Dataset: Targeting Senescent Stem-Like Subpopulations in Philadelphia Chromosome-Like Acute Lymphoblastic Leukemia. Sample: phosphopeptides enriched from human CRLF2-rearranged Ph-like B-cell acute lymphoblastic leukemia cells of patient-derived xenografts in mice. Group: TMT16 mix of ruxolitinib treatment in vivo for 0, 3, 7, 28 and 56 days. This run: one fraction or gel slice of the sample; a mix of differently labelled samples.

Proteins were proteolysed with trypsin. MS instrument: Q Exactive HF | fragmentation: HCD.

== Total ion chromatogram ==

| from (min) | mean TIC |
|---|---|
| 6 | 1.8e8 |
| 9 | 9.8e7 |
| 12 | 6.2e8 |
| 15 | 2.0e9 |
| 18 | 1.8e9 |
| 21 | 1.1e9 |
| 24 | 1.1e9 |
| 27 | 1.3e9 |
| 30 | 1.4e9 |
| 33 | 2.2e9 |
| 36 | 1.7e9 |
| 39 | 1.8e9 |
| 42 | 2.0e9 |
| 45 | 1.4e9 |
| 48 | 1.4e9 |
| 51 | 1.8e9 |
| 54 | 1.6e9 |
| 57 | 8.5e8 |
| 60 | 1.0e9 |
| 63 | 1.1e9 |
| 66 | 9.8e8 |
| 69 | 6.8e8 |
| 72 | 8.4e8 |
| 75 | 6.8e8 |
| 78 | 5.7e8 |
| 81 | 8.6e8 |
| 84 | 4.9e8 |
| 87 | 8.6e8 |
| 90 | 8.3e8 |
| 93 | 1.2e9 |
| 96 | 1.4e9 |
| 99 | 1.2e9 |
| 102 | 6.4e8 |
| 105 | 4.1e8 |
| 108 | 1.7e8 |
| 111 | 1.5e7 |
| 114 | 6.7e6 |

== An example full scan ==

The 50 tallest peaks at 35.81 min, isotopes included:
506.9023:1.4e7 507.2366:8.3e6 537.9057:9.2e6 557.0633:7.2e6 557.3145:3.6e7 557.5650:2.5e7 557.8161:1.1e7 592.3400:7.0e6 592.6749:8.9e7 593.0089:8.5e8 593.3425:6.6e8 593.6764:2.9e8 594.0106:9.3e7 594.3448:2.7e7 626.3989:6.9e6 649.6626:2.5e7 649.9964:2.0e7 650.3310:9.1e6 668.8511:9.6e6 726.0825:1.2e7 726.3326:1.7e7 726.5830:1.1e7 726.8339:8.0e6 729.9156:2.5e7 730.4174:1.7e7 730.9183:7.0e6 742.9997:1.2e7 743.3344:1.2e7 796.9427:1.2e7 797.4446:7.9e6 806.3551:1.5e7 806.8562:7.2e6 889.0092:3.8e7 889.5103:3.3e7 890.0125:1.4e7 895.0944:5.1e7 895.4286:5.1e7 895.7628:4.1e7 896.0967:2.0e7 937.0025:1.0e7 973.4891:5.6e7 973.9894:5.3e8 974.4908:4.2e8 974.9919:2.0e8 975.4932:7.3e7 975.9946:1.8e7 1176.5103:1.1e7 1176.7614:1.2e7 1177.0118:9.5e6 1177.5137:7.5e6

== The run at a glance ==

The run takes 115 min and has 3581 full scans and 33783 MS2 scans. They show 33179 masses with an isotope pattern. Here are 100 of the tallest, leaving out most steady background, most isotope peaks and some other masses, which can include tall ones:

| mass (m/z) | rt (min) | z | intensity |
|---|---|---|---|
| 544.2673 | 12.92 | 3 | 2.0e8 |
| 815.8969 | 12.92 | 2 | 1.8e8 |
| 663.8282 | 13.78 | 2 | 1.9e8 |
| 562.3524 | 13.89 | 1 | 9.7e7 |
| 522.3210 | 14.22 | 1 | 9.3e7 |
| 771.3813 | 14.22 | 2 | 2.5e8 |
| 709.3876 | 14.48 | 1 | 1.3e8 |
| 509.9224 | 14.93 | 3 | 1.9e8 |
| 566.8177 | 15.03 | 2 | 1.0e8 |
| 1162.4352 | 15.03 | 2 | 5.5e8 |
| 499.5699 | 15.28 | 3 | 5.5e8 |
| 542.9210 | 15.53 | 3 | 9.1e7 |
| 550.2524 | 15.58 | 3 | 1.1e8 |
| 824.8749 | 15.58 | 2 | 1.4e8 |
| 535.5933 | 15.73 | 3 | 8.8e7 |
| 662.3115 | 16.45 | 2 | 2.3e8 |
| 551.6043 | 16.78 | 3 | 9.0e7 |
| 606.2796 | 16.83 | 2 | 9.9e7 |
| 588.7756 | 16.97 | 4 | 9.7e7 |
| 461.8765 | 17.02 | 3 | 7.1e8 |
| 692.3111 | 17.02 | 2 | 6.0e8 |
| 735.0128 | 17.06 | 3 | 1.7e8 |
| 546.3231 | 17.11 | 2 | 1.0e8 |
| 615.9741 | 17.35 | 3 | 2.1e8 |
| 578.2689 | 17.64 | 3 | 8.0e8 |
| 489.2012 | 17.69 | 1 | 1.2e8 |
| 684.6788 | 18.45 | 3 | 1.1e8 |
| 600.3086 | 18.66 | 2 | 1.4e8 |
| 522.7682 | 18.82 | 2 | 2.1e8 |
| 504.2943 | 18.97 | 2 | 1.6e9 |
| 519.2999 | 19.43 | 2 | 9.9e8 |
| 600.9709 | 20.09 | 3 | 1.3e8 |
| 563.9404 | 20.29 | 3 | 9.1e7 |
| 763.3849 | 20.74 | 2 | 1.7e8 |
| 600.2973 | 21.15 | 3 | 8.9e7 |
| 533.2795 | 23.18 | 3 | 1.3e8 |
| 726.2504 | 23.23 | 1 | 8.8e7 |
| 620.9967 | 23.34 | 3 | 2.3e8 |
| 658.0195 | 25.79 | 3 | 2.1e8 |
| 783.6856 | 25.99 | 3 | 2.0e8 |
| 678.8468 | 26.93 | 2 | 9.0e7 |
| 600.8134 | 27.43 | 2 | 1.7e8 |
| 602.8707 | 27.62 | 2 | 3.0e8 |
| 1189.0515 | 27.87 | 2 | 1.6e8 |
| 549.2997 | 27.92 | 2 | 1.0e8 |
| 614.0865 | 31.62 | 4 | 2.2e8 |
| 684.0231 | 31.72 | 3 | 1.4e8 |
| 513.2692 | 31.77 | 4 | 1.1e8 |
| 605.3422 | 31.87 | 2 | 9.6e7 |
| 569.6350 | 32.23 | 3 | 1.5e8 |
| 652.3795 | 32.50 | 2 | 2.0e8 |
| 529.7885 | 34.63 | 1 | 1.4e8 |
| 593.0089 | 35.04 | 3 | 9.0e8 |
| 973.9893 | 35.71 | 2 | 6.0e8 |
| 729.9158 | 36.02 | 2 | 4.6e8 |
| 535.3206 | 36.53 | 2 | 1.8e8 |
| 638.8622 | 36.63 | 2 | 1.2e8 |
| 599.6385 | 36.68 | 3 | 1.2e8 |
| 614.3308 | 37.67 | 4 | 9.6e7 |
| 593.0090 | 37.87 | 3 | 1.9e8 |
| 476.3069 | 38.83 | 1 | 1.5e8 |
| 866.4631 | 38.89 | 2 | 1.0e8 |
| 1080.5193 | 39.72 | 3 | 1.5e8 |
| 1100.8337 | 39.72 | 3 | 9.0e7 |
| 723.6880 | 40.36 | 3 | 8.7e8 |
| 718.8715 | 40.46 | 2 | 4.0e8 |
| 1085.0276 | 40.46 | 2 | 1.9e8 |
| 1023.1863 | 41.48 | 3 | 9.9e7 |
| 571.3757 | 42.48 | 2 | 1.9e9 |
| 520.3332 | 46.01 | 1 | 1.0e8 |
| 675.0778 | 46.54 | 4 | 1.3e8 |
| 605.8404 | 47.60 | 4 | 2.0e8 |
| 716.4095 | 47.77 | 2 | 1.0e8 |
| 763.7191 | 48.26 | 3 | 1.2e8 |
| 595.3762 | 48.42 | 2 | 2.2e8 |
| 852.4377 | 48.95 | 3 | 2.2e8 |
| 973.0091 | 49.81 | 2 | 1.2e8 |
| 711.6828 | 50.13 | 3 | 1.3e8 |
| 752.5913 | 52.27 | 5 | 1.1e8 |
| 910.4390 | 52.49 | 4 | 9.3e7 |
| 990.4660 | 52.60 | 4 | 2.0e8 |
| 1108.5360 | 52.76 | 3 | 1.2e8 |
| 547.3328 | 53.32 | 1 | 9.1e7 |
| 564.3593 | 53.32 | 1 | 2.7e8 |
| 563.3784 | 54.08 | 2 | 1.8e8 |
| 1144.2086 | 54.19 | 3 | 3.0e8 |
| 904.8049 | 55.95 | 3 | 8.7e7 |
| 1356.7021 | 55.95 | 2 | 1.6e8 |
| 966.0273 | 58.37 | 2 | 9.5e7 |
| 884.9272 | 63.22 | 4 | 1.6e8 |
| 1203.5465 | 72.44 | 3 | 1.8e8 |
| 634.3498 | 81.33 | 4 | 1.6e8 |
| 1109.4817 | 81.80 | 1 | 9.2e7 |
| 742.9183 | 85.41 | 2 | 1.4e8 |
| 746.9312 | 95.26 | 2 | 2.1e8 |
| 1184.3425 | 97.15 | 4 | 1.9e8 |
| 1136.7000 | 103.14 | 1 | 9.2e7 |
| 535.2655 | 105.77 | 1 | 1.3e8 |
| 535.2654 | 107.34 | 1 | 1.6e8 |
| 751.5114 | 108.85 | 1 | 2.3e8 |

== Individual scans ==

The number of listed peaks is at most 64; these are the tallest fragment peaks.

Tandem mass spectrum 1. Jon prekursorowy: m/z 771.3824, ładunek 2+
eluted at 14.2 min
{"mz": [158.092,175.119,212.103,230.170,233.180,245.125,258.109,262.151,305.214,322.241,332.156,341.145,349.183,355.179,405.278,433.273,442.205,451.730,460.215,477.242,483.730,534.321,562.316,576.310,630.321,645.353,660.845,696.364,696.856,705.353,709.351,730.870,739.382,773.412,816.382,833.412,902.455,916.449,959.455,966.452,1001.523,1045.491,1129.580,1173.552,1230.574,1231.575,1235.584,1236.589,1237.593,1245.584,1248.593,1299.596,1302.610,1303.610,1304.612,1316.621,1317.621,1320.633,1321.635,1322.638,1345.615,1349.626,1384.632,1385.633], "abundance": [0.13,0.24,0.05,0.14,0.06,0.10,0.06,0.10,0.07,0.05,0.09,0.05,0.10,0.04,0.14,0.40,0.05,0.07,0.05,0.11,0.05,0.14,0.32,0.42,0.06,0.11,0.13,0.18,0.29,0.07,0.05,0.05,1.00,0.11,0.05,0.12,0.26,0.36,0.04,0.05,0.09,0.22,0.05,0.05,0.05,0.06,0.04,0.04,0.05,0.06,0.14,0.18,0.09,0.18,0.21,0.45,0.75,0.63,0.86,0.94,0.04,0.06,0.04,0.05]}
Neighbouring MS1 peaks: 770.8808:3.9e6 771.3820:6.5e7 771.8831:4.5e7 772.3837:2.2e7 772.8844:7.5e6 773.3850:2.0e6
Assignments: 175.119 [y1], 262.151 [y2], 349.183 [y3], 477.242 [y4], 576.310 [y5], 705.353 [y6], 833.412 [y7], 433.273 [b1], 562.316 [b2], 709.351 [b3], 966.452 [b5], 158.092 [y1-17], 245.125 [y2-17], 332.156 [y3-17], 460.215 [y4-17], 816.382 [y7-17], 916.449 [y8-64], 1045.491 [y9-64], 645.353 [b3-64], 773.412 [b4-64], 902.455 [b5-64], 1001.523 [b6-64], 1129.580 [b7-64], 1349.626 [b9-18], 405.278 [a1], 534.321 [a2], 739.382 [prec-64^2], 305.214 [whole tag]
Putative peptide: (tmtpro)-QEM(ox)QEVQSSR [firm]

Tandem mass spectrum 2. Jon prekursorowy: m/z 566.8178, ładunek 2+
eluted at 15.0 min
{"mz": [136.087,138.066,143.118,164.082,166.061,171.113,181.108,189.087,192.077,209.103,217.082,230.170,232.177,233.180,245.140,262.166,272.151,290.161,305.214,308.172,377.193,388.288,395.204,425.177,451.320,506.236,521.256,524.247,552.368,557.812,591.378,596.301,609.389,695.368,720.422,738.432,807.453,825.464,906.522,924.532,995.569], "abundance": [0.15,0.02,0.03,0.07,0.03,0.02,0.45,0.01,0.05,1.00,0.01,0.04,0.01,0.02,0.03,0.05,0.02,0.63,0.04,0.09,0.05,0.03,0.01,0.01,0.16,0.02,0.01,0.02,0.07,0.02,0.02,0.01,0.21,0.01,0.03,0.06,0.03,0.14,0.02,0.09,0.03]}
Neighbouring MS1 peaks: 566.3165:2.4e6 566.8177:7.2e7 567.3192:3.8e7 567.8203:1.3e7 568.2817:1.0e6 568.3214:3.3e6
Assignments: 451.320 [y1], 552.368 [y2], 609.389 [y3], 738.432 [y4], 825.464 [y5], 924.532 [y6], 995.569 [y7], 209.103 [b2], 308.172 [b3], 395.204 [b4], 524.247 [b5], 591.378 [y3-18], 720.422 [y4-18], 807.453 [y5-18], 906.522 [y6-18], 290.161 [b3-18], 377.193 [b4-18], 506.236 [b5-18], 181.108 [a2], 557.812 [prec-18^2], 143.118 [internal AV-28], 171.113 [internal AV], 189.087 [internal SE-28], 217.082 [internal SE], 305.214 [whole tag]
Putative peptide: HAVSEGTK(tmtpro) [firm]

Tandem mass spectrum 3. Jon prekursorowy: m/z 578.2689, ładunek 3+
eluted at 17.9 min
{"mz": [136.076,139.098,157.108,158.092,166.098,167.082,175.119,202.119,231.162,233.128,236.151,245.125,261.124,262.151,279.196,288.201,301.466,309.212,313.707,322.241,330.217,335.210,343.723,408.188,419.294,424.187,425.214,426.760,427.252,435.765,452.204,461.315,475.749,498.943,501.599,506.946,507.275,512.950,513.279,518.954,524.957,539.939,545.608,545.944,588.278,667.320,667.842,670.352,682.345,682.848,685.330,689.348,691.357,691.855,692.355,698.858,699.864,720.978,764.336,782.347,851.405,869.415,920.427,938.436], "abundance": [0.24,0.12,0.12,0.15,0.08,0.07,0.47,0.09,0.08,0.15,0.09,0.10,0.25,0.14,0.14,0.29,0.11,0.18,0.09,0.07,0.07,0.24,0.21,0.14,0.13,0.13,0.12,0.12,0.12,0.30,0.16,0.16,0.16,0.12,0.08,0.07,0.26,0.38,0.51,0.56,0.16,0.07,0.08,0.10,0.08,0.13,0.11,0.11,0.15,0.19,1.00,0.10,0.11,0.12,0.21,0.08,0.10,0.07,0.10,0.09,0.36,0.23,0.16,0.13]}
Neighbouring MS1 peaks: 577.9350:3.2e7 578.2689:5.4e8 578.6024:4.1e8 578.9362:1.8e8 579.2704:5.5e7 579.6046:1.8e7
Assignments: 175.119 [y1], 262.151 [y2], 425.214 [y3], 588.278 [y4], 685.330 [y5], 461.315 [b1], 231.162 [b1^2], 309.212 [b2^2], 157.108 [y1-18], 158.092 [y1-17], 245.125 [y2-17], 408.188 [y3-17], 667.320 [y5-18], 851.405 [y7-98], 343.723 [b3-98^2], 475.749 [b5-98^2], 545.608 [prec-98^3], 424.187 [internal PYY], 136.076 [Y immonium], 545.944 [prec-98^3 M+1]
Putative peptide: (tmtpro)-RRS(ph)PS(ph)PYYSR [firm]

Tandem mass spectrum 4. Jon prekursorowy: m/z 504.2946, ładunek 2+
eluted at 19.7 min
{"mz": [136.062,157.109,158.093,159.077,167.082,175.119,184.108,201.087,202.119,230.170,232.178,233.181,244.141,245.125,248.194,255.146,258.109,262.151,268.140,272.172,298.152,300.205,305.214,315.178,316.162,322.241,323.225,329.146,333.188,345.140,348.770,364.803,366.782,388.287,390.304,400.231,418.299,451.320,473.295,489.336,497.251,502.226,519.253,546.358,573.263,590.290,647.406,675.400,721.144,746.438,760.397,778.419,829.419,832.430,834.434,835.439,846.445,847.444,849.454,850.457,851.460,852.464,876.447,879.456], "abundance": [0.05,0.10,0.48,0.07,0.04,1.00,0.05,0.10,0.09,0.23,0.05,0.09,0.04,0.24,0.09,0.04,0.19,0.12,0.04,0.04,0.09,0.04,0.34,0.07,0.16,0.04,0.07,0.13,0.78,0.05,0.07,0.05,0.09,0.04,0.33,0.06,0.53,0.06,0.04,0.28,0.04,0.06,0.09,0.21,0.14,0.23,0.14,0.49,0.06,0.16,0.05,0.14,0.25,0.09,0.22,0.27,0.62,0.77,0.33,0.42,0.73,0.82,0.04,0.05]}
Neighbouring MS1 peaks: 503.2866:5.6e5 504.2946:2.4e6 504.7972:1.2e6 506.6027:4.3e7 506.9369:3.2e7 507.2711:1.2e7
Assignments: 175.119 [y1], 262.151 [y2], 333.188 [y3], 519.253 [y5], 590.290 [y6], 418.299 [b1], 489.336 [b2], 546.358 [b3], 675.400 [b4], 746.438 [b5], 157.109 [y1-18], 158.093 [y1-17], 244.141 [y2-18], 245.125 [y2-17], 315.178 [y3-18], 316.162 [y3-17], 502.226 [y5-17], 573.263 [y6-17], 390.304 [a1], 647.406 [a4], 159.077 [internal AS], 201.087 [internal EA], 258.109 [internal AGE], 329.146 [internal AGEA], 345.140 [internal GEAS], 305.214 [whole tag]
Putative peptide: (tmtpro)-IAGEASR [firm]

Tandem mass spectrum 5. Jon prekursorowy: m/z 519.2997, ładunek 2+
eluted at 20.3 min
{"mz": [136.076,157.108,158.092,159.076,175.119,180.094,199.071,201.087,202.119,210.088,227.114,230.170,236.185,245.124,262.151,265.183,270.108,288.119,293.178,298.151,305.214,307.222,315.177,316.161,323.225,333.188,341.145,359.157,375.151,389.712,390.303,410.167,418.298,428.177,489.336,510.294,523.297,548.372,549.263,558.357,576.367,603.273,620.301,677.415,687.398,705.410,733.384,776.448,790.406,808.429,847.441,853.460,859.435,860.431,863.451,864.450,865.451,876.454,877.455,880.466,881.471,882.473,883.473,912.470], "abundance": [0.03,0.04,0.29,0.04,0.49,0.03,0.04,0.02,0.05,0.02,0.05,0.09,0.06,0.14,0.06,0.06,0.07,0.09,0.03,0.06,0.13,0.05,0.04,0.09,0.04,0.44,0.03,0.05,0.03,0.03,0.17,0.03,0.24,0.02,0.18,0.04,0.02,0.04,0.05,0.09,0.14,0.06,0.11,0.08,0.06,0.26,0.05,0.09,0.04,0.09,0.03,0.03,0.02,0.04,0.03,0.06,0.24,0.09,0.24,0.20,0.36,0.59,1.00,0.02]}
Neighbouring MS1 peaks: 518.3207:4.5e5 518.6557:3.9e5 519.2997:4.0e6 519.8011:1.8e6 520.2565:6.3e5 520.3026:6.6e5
Assignments: 175.119 [y1], 262.151 [y2], 333.188 [y3], 549.263 [y5], 620.301 [y6], 418.298 [b1], 489.336 [b2], 576.367 [b3], 705.410 [b4], 776.448 [b5], 157.108 [y1-18], 158.092 [y1-17], 245.124 [y2-17], 315.177 [y3-18], 316.161 [y3-17], 603.273 [y6-17], 558.357 [b3-18], 687.398 [b4-18], 390.303 [a1], 548.372 [a3], 677.415 [a4], 510.294 [prec-18^2], 159.076 [internal AS], 201.087 [internal EA], 270.108 [internal ASE-18], 288.119 [internal ASE], 359.157 [internal ASEA], 375.151 [internal SEAS], 305.214 [whole tag]
Putative peptide: (tmtpro)-IASEASR [firm]

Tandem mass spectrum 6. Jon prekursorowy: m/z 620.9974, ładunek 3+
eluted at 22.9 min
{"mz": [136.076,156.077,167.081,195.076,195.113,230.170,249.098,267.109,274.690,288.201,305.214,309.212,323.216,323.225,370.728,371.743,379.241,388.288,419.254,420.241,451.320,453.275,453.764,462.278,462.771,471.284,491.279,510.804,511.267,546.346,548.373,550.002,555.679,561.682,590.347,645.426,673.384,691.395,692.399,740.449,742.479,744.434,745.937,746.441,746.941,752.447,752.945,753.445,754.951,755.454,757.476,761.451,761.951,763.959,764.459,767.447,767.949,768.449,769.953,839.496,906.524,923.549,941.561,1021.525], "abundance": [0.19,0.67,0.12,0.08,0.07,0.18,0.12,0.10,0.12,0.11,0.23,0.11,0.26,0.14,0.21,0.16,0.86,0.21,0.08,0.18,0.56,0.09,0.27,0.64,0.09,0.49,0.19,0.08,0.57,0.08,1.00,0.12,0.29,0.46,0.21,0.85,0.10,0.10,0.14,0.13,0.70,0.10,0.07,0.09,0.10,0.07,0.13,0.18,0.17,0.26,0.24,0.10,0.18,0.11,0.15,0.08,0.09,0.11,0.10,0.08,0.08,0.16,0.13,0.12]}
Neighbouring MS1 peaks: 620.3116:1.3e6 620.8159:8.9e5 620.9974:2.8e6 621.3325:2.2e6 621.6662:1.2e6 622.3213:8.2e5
Assignments: 451.320 [y1], 548.373 [y2], 274.690 [y2^2], 645.426 [y3], 323.216 [y3^2], 742.479 [y4], 371.743 [y4^2], 309.212 [b2^2], 757.476 [b4-98], 379.241 [b4-98^2], 1021.525 [b6-98], 511.267 [b6-98^2], 305.214 [whole tag]
Putative peptide: (tmtpro)-RRAS(ph)PS(ph)PPPK(tmtpro) [firm]

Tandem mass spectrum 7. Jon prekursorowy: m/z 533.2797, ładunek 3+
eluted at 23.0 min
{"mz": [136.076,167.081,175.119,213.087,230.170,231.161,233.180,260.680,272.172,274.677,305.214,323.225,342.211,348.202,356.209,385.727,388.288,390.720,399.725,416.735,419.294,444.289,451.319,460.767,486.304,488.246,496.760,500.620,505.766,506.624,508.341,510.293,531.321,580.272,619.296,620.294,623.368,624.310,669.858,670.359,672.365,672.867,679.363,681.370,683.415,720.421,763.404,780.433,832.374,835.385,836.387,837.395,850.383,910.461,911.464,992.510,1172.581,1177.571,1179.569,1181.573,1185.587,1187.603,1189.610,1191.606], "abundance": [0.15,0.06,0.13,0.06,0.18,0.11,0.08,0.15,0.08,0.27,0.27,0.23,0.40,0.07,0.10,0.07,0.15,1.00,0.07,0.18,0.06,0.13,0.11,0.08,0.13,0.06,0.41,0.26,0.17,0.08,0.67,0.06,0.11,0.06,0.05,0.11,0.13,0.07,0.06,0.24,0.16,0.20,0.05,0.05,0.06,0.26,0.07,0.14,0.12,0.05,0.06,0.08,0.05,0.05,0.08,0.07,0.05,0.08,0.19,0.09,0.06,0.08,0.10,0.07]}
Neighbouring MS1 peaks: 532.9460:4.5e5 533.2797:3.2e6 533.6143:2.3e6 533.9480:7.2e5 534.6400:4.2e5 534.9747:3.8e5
Assignments: 451.319 [y1], 508.341 [y2], 623.368 [y3], 720.421 [y4], 231.161 [b1^2], 274.677 [b2^2], 356.209 [b3^2], 531.321 [b2-17], 780.433 [b4-98], 390.720 [b4-98^2], 992.510 [b6-98], 496.760 [b6-98^2], 683.415 [a3], 500.620 [prec-98^3], 213.087 [internal PD], 136.076 [Y immonium], 305.214 [whole tag]
Putative peptide: (tmtpro)-RSYS(ph)PDGK(tmtpro) [firm]

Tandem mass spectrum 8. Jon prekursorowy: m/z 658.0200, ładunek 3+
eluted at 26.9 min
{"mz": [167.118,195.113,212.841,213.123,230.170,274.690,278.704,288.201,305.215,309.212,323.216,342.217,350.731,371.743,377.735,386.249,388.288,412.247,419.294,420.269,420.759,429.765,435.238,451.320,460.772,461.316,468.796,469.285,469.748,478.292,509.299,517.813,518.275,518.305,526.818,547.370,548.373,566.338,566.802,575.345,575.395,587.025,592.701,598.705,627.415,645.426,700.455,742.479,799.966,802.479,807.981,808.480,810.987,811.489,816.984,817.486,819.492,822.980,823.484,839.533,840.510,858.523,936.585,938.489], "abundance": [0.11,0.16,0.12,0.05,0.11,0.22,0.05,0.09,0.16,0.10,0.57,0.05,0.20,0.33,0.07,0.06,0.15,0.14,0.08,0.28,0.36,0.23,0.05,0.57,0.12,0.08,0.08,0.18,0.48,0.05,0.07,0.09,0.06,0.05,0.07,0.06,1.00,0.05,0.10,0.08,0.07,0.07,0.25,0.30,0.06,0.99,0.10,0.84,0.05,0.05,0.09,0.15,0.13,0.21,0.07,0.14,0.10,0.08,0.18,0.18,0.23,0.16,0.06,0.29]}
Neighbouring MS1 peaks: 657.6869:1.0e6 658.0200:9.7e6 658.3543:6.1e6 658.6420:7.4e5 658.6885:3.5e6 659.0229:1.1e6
Assignments: 451.320 [y1], 548.373 [y2], 274.690 [y2^2], 645.426 [y3], 323.216 [y3^2], 742.479 [y4], 371.743 [y4^2], 839.533 [y5], 420.269 [y5^2], 936.585 [y6], 468.796 [y6^2], 461.316 [b1], 309.212 [b2^2], 435.238 [b4^2], 627.415 [y3-18], 700.455 [b3-98], 350.731 [b3-98^2], 386.249 [b4-98^2], 938.489 [b5-98], 469.748 [b5-98^2], 518.275 [b6-98^2], 566.802 [b7-98^2], 167.118 [internal PP-28], 195.113 [internal PP], 305.215 [whole tag]
Putative peptide: (tmtpro)-RRT(ph)AS(ph)PPPPPK(tmtpro) [firm]

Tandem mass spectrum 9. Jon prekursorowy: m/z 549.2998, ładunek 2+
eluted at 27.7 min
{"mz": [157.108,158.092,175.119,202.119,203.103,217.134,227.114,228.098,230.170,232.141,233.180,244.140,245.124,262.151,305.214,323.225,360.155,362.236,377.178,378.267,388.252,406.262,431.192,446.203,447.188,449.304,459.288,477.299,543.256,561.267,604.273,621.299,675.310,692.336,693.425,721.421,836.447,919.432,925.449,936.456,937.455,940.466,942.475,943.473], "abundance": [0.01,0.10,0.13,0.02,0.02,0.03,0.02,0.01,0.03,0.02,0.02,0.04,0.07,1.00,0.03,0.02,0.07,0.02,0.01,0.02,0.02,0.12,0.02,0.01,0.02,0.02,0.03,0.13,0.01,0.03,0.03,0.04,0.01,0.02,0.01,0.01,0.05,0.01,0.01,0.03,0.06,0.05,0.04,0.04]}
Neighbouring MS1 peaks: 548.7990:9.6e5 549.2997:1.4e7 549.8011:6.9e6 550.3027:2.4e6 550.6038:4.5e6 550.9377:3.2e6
Assignments: 175.119 [y1], 262.151 [y2], 377.178 [y3], 621.299 [y5], 692.336 [y6], 406.262 [b1], 477.299 [b2], 721.421 [b4], 836.447 [b5], 157.108 [y1-18], 158.092 [y1-17], 244.140 [y2-18], 245.124 [y2-17], 360.155 [y3-17], 604.273 [y5-17], 675.310 [y6-17], 459.288 [b2-18], 378.267 [a1], 449.304 [a2], 693.425 [a4], 431.192 [internal APFD], 447.188 [internal PFDS], 305.214 [whole tag]
Putative peptide: (tmtpro)-TAPFDSR [firm]

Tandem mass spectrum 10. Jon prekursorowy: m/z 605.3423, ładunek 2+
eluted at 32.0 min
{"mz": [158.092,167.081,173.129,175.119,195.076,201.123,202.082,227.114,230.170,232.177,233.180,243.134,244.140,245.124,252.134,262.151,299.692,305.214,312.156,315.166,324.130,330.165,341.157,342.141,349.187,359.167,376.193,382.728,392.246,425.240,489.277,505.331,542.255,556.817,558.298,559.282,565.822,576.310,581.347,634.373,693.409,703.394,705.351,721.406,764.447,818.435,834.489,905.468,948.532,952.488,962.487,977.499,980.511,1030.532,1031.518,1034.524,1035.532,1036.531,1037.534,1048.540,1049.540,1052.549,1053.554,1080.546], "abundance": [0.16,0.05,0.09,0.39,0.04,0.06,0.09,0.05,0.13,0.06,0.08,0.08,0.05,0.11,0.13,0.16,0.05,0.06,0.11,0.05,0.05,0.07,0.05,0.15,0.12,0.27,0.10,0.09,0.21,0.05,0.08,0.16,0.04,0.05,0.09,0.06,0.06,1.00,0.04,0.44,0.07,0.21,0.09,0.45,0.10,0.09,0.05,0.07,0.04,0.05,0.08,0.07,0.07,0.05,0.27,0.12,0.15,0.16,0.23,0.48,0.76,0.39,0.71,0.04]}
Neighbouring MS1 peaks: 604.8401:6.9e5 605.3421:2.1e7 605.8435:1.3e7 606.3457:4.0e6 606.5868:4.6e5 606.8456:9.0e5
Assignments: 175.119 [y1], 262.151 [y2], 376.193 [y3], 489.277 [y4], 576.310 [y5], 705.351 [y6], 818.435 [y7], 392.246 [b1], 505.331 [b2], 634.373 [b3], 721.406 [b4], 834.489 [b5], 948.532 [b6], 158.092 [y1-17], 244.140 [y2-18], 245.124 [y2-17], 359.167 [y3-17], 558.298 [y5-18], 559.282 [y5-17], 703.394 [b4-18], 693.409 [a4], 173.129 [internal SI-28], 201.123 [internal SI], 202.082 [internal NS], 243.134 [internal LE], 312.156 [internal LES-18], 315.166 [internal SIN], 330.165 [internal LES], 305.214 [whole tag]
Putative peptide: (tmtpro)-SLESINSR [firm]

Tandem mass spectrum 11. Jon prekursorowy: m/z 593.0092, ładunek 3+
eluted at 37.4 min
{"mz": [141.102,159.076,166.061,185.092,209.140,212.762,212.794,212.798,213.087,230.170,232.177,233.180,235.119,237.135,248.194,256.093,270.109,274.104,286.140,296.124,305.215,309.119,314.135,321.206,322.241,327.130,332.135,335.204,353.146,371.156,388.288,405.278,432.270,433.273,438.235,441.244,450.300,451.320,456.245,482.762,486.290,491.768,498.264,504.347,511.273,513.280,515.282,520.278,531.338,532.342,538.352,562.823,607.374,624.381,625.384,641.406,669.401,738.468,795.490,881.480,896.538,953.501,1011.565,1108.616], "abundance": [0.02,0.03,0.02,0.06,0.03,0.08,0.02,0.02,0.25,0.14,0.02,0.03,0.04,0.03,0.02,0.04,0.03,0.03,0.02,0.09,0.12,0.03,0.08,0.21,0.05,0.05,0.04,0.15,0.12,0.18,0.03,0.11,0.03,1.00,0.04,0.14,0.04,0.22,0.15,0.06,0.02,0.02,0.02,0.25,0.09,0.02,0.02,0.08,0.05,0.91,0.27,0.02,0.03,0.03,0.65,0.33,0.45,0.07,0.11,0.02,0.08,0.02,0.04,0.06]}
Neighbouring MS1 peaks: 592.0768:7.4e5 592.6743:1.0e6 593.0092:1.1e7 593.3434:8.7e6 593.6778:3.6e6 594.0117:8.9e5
Assignments: 451.320 [y1], 538.352 [y2], 625.384 [y3], 738.468 [y4], 795.490 [y5], 896.538 [y6], 1011.565 [y7], 1108.616 [y8], 433.273 [b1], 532.342 [b2], 669.401 [b3], 335.204 [b3^2], 881.480 [b5], 441.244 [b5^2], 491.768 [b6^2], 520.278 [b7^2], 607.374 [y3-18], 482.762 [b6-18^2], 511.273 [b7-18^2], 405.278 [a1], 504.347 [a2], 641.406 [a3], 159.076 [internal TG], 185.092 [internal PD-28], 209.140 [internal VH-28], 213.087 [internal PD], 235.119 [internal HP], 237.135 [internal VH], 256.093 [internal DTG-18], 274.104 [internal DTG], 296.124 [internal PDT-18], 314.135 [internal PDT], 371.156 [internal PDTG], 305.215 [whole tag]
Putative peptide: (tmtpro)-QVHPDTGISSK(tmtpro) [firm]

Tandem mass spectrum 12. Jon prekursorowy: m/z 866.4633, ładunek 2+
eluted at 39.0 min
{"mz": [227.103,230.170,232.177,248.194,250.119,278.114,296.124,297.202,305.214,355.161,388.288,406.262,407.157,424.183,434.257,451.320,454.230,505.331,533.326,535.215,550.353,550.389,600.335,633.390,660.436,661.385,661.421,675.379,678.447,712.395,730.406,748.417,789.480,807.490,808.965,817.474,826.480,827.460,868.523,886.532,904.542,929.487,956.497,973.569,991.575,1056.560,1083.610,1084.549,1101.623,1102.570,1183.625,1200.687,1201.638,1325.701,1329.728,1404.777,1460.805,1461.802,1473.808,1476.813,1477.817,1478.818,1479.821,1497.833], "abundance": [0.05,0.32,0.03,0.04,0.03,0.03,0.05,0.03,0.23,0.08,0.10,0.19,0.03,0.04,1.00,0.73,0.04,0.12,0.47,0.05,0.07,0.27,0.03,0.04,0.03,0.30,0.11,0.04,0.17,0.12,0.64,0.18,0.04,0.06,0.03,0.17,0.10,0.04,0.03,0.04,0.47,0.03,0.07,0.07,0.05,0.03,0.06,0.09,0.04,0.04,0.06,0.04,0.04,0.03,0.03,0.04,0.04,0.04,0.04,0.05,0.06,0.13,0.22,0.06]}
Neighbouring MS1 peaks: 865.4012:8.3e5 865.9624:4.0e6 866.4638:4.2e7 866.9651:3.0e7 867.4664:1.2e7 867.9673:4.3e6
Assignments: 451.320 [y1], 550.389 [y2], 678.447 [y3], 807.490 [y4], 904.542 [y5], 434.257 [b1], 533.326 [b2], 661.385 [b3], 660.436 [y3-18], 661.421 [y3-17], 789.480 [y4-18], 886.532 [y5-18], 973.569 [y6-98], 1101.623 [y7-98], 1200.687 [y8-98], 730.406 [b4-98], 827.460 [b5-98], 956.497 [b6-98], 1183.625 [b8-98], 406.262 [a1], 505.331 [a2], 633.390 [a3], 817.474 [prec-98^2], 227.103 [internal PE], 355.161 [internal PEQ], 454.230 [internal PEQV], 305.214 [whole tag]
Putative peptide: (tmtpro)-EVQS(ph)PEQVK(tmtpro) [firm]

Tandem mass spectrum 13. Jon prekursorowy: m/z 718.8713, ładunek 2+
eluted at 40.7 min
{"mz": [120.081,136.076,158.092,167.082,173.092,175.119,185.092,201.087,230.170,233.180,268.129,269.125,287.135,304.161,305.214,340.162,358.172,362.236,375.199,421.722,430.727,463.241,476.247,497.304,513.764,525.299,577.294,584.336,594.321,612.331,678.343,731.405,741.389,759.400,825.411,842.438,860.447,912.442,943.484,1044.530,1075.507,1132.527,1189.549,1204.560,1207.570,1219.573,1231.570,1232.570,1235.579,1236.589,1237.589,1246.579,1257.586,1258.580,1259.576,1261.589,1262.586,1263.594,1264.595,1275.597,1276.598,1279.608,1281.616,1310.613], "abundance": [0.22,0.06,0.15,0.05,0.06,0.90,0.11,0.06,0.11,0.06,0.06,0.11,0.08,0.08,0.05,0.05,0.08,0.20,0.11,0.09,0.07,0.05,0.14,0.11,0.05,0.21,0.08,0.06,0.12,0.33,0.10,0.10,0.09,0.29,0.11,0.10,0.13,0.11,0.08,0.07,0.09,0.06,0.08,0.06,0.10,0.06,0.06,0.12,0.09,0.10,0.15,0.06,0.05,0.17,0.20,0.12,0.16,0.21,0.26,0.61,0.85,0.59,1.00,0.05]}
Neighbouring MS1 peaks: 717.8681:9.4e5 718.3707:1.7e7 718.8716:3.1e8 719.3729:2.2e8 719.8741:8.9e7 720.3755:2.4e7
Assignments: 175.119 [y1], 304.161 [y2], 375.199 [y3], 476.247 [y4], 577.294 [y5], 678.343 [y6], 825.411 [y7], 912.442 [y8], 1075.507 [y9], 362.236 [b1], 525.299 [b2], 612.331 [b3], 759.400 [b4], 860.447 [b5], 158.092 [y1-17], 287.135 [y2-17], 358.172 [y3-17], 594.321 [b3-18], 741.389 [b4-18], 842.438 [b5-18], 943.484 [b6-18], 1044.530 [b7-18], 497.304 [a2], 584.336 [a3], 731.405 [a4], 120.081 [F immonium], 136.076 [Y immonium], 305.214 [whole tag]
Putative peptide: (tmtpro)-GYSFTTTAER [firm]

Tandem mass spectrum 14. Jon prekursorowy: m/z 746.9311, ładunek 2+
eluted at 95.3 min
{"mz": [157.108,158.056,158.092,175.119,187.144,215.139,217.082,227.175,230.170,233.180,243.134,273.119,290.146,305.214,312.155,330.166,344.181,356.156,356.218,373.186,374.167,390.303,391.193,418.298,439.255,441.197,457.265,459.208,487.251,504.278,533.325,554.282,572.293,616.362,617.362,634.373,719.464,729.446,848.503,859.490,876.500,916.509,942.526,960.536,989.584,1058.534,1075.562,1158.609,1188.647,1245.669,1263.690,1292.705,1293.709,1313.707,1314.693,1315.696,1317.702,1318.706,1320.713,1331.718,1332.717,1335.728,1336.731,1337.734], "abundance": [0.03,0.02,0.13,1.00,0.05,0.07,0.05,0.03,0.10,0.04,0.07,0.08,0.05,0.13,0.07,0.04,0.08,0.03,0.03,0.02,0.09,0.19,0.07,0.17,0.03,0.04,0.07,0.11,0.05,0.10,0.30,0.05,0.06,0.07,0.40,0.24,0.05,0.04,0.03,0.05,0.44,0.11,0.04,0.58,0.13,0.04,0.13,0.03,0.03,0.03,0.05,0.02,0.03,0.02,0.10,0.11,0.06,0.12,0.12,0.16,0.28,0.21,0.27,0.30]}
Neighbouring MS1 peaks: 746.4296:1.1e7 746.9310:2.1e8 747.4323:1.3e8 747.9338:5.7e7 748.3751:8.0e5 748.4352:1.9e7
Assignments: 175.119 [y1], 290.146 [y2], 391.193 [y3], 504.278 [y4], 617.362 [y5], 859.490 [y7], 960.536 [y8], 1075.562 [y9], 418.298 [b1], 533.325 [b2], 634.373 [b3], 876.500 [b5], 989.584 [b6], 157.108 [y1-18], 158.092 [y1-17], 273.119 [y2-17], 373.186 [y3-18], 374.167 [y3-17], 487.251 [y4-17], 942.526 [y8-18], 1058.534 [y9-17], 616.362 [b3-18], 729.446 [b4-18], 390.303 [a1], 848.503 [a5], 187.144 [internal TI-28], 215.139 [internal TI], 217.082 [internal DT], 227.175 [internal II], 243.134 [internal IE], 312.155 [internal DTI-18], 330.166 [internal DTI], 344.181 [internal TIE], 356.218 [internal IEI], 457.265 [internal TIEI], 459.208 [internal DTIE], 305.214 [whole tag]
Putative peptide: (tmtpro)-IDTIEIITDR [firm]

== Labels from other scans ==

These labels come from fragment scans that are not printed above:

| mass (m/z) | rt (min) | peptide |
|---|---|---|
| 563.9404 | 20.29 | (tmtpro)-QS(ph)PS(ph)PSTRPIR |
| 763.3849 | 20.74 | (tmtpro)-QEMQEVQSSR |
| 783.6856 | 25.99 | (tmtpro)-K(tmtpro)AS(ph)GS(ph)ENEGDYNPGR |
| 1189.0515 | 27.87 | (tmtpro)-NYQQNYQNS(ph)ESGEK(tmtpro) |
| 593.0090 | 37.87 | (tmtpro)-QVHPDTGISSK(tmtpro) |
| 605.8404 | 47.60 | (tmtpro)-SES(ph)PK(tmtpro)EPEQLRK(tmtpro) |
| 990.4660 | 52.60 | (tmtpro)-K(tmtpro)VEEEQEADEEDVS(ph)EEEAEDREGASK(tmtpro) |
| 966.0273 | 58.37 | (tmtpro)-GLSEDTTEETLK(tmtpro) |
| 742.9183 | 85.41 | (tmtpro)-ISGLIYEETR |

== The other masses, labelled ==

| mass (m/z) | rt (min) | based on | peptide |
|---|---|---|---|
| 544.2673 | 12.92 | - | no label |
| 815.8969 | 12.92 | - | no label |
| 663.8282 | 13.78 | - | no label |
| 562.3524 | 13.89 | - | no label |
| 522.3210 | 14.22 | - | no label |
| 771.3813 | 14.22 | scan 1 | (tmtpro)-QEM(ox)QEVQSSR |
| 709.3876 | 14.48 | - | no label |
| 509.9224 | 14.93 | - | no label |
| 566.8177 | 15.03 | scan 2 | HAVSEGTK(tmtpro) |
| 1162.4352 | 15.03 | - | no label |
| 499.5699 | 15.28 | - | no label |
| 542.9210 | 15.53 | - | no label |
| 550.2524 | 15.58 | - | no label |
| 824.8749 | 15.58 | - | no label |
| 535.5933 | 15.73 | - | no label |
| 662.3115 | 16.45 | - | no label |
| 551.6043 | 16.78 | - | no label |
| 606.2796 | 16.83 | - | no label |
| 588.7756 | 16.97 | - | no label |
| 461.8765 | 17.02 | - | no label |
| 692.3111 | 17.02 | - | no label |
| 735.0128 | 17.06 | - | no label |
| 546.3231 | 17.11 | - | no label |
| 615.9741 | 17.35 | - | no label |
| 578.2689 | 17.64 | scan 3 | (tmtpro)-RRS(ph)PS(ph)PYYSR |
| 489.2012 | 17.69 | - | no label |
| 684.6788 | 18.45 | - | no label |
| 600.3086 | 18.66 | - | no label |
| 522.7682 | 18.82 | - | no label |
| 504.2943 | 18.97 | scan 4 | (tmtpro)-IAGEASR |
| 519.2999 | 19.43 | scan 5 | (tmtpro)-IASEASR |
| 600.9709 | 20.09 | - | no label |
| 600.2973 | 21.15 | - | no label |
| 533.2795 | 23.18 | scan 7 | (tmtpro)-RSYS(ph)PDGK(tmtpro) |
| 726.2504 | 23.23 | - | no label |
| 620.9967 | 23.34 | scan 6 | (tmtpro)-RRAS(ph)PS(ph)PPPK(tmtpro) |
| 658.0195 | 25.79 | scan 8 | (tmtpro)-RRT(ph)AS(ph)PPPPPK(tmtpro) |
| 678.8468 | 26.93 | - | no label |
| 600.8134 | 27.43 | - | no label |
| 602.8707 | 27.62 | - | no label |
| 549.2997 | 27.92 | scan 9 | (tmtpro)-TAPFDSR |
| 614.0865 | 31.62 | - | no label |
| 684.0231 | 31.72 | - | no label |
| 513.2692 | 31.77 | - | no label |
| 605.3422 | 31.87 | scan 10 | (tmtpro)-SLESINSR |
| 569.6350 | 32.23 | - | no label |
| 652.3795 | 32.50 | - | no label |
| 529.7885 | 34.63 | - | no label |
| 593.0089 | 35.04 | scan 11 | (tmtpro)-QVHPDTGISSK(tmtpro) |
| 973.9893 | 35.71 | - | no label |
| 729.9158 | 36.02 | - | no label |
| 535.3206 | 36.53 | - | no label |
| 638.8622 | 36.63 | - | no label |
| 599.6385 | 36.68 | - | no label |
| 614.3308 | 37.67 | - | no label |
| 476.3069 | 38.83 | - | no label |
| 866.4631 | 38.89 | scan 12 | (tmtpro)-EVQS(ph)PEQVK(tmtpro) |
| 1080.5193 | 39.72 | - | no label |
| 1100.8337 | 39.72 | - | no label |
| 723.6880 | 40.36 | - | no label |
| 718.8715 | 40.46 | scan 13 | (tmtpro)-GYSFTTTAER |
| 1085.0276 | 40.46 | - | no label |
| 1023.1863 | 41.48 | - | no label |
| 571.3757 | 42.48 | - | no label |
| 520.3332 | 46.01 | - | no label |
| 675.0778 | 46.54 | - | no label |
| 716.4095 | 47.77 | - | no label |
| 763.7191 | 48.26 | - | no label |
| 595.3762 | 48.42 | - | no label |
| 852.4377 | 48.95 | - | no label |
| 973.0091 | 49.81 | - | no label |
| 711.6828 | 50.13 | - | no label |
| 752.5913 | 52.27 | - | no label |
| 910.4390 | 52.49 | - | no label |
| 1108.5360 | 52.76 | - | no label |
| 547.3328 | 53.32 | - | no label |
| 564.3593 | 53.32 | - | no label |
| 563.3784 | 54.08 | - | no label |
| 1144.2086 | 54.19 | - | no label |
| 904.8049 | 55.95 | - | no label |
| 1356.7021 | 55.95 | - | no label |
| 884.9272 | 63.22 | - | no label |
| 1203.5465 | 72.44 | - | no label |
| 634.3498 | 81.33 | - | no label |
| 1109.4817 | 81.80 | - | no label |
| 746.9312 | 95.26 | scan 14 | (tmtpro)-IDTIEIITDR |
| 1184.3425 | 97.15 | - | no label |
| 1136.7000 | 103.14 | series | probably an ethoxylated polymer, in a series 44.026 Da apart in neutral mass |
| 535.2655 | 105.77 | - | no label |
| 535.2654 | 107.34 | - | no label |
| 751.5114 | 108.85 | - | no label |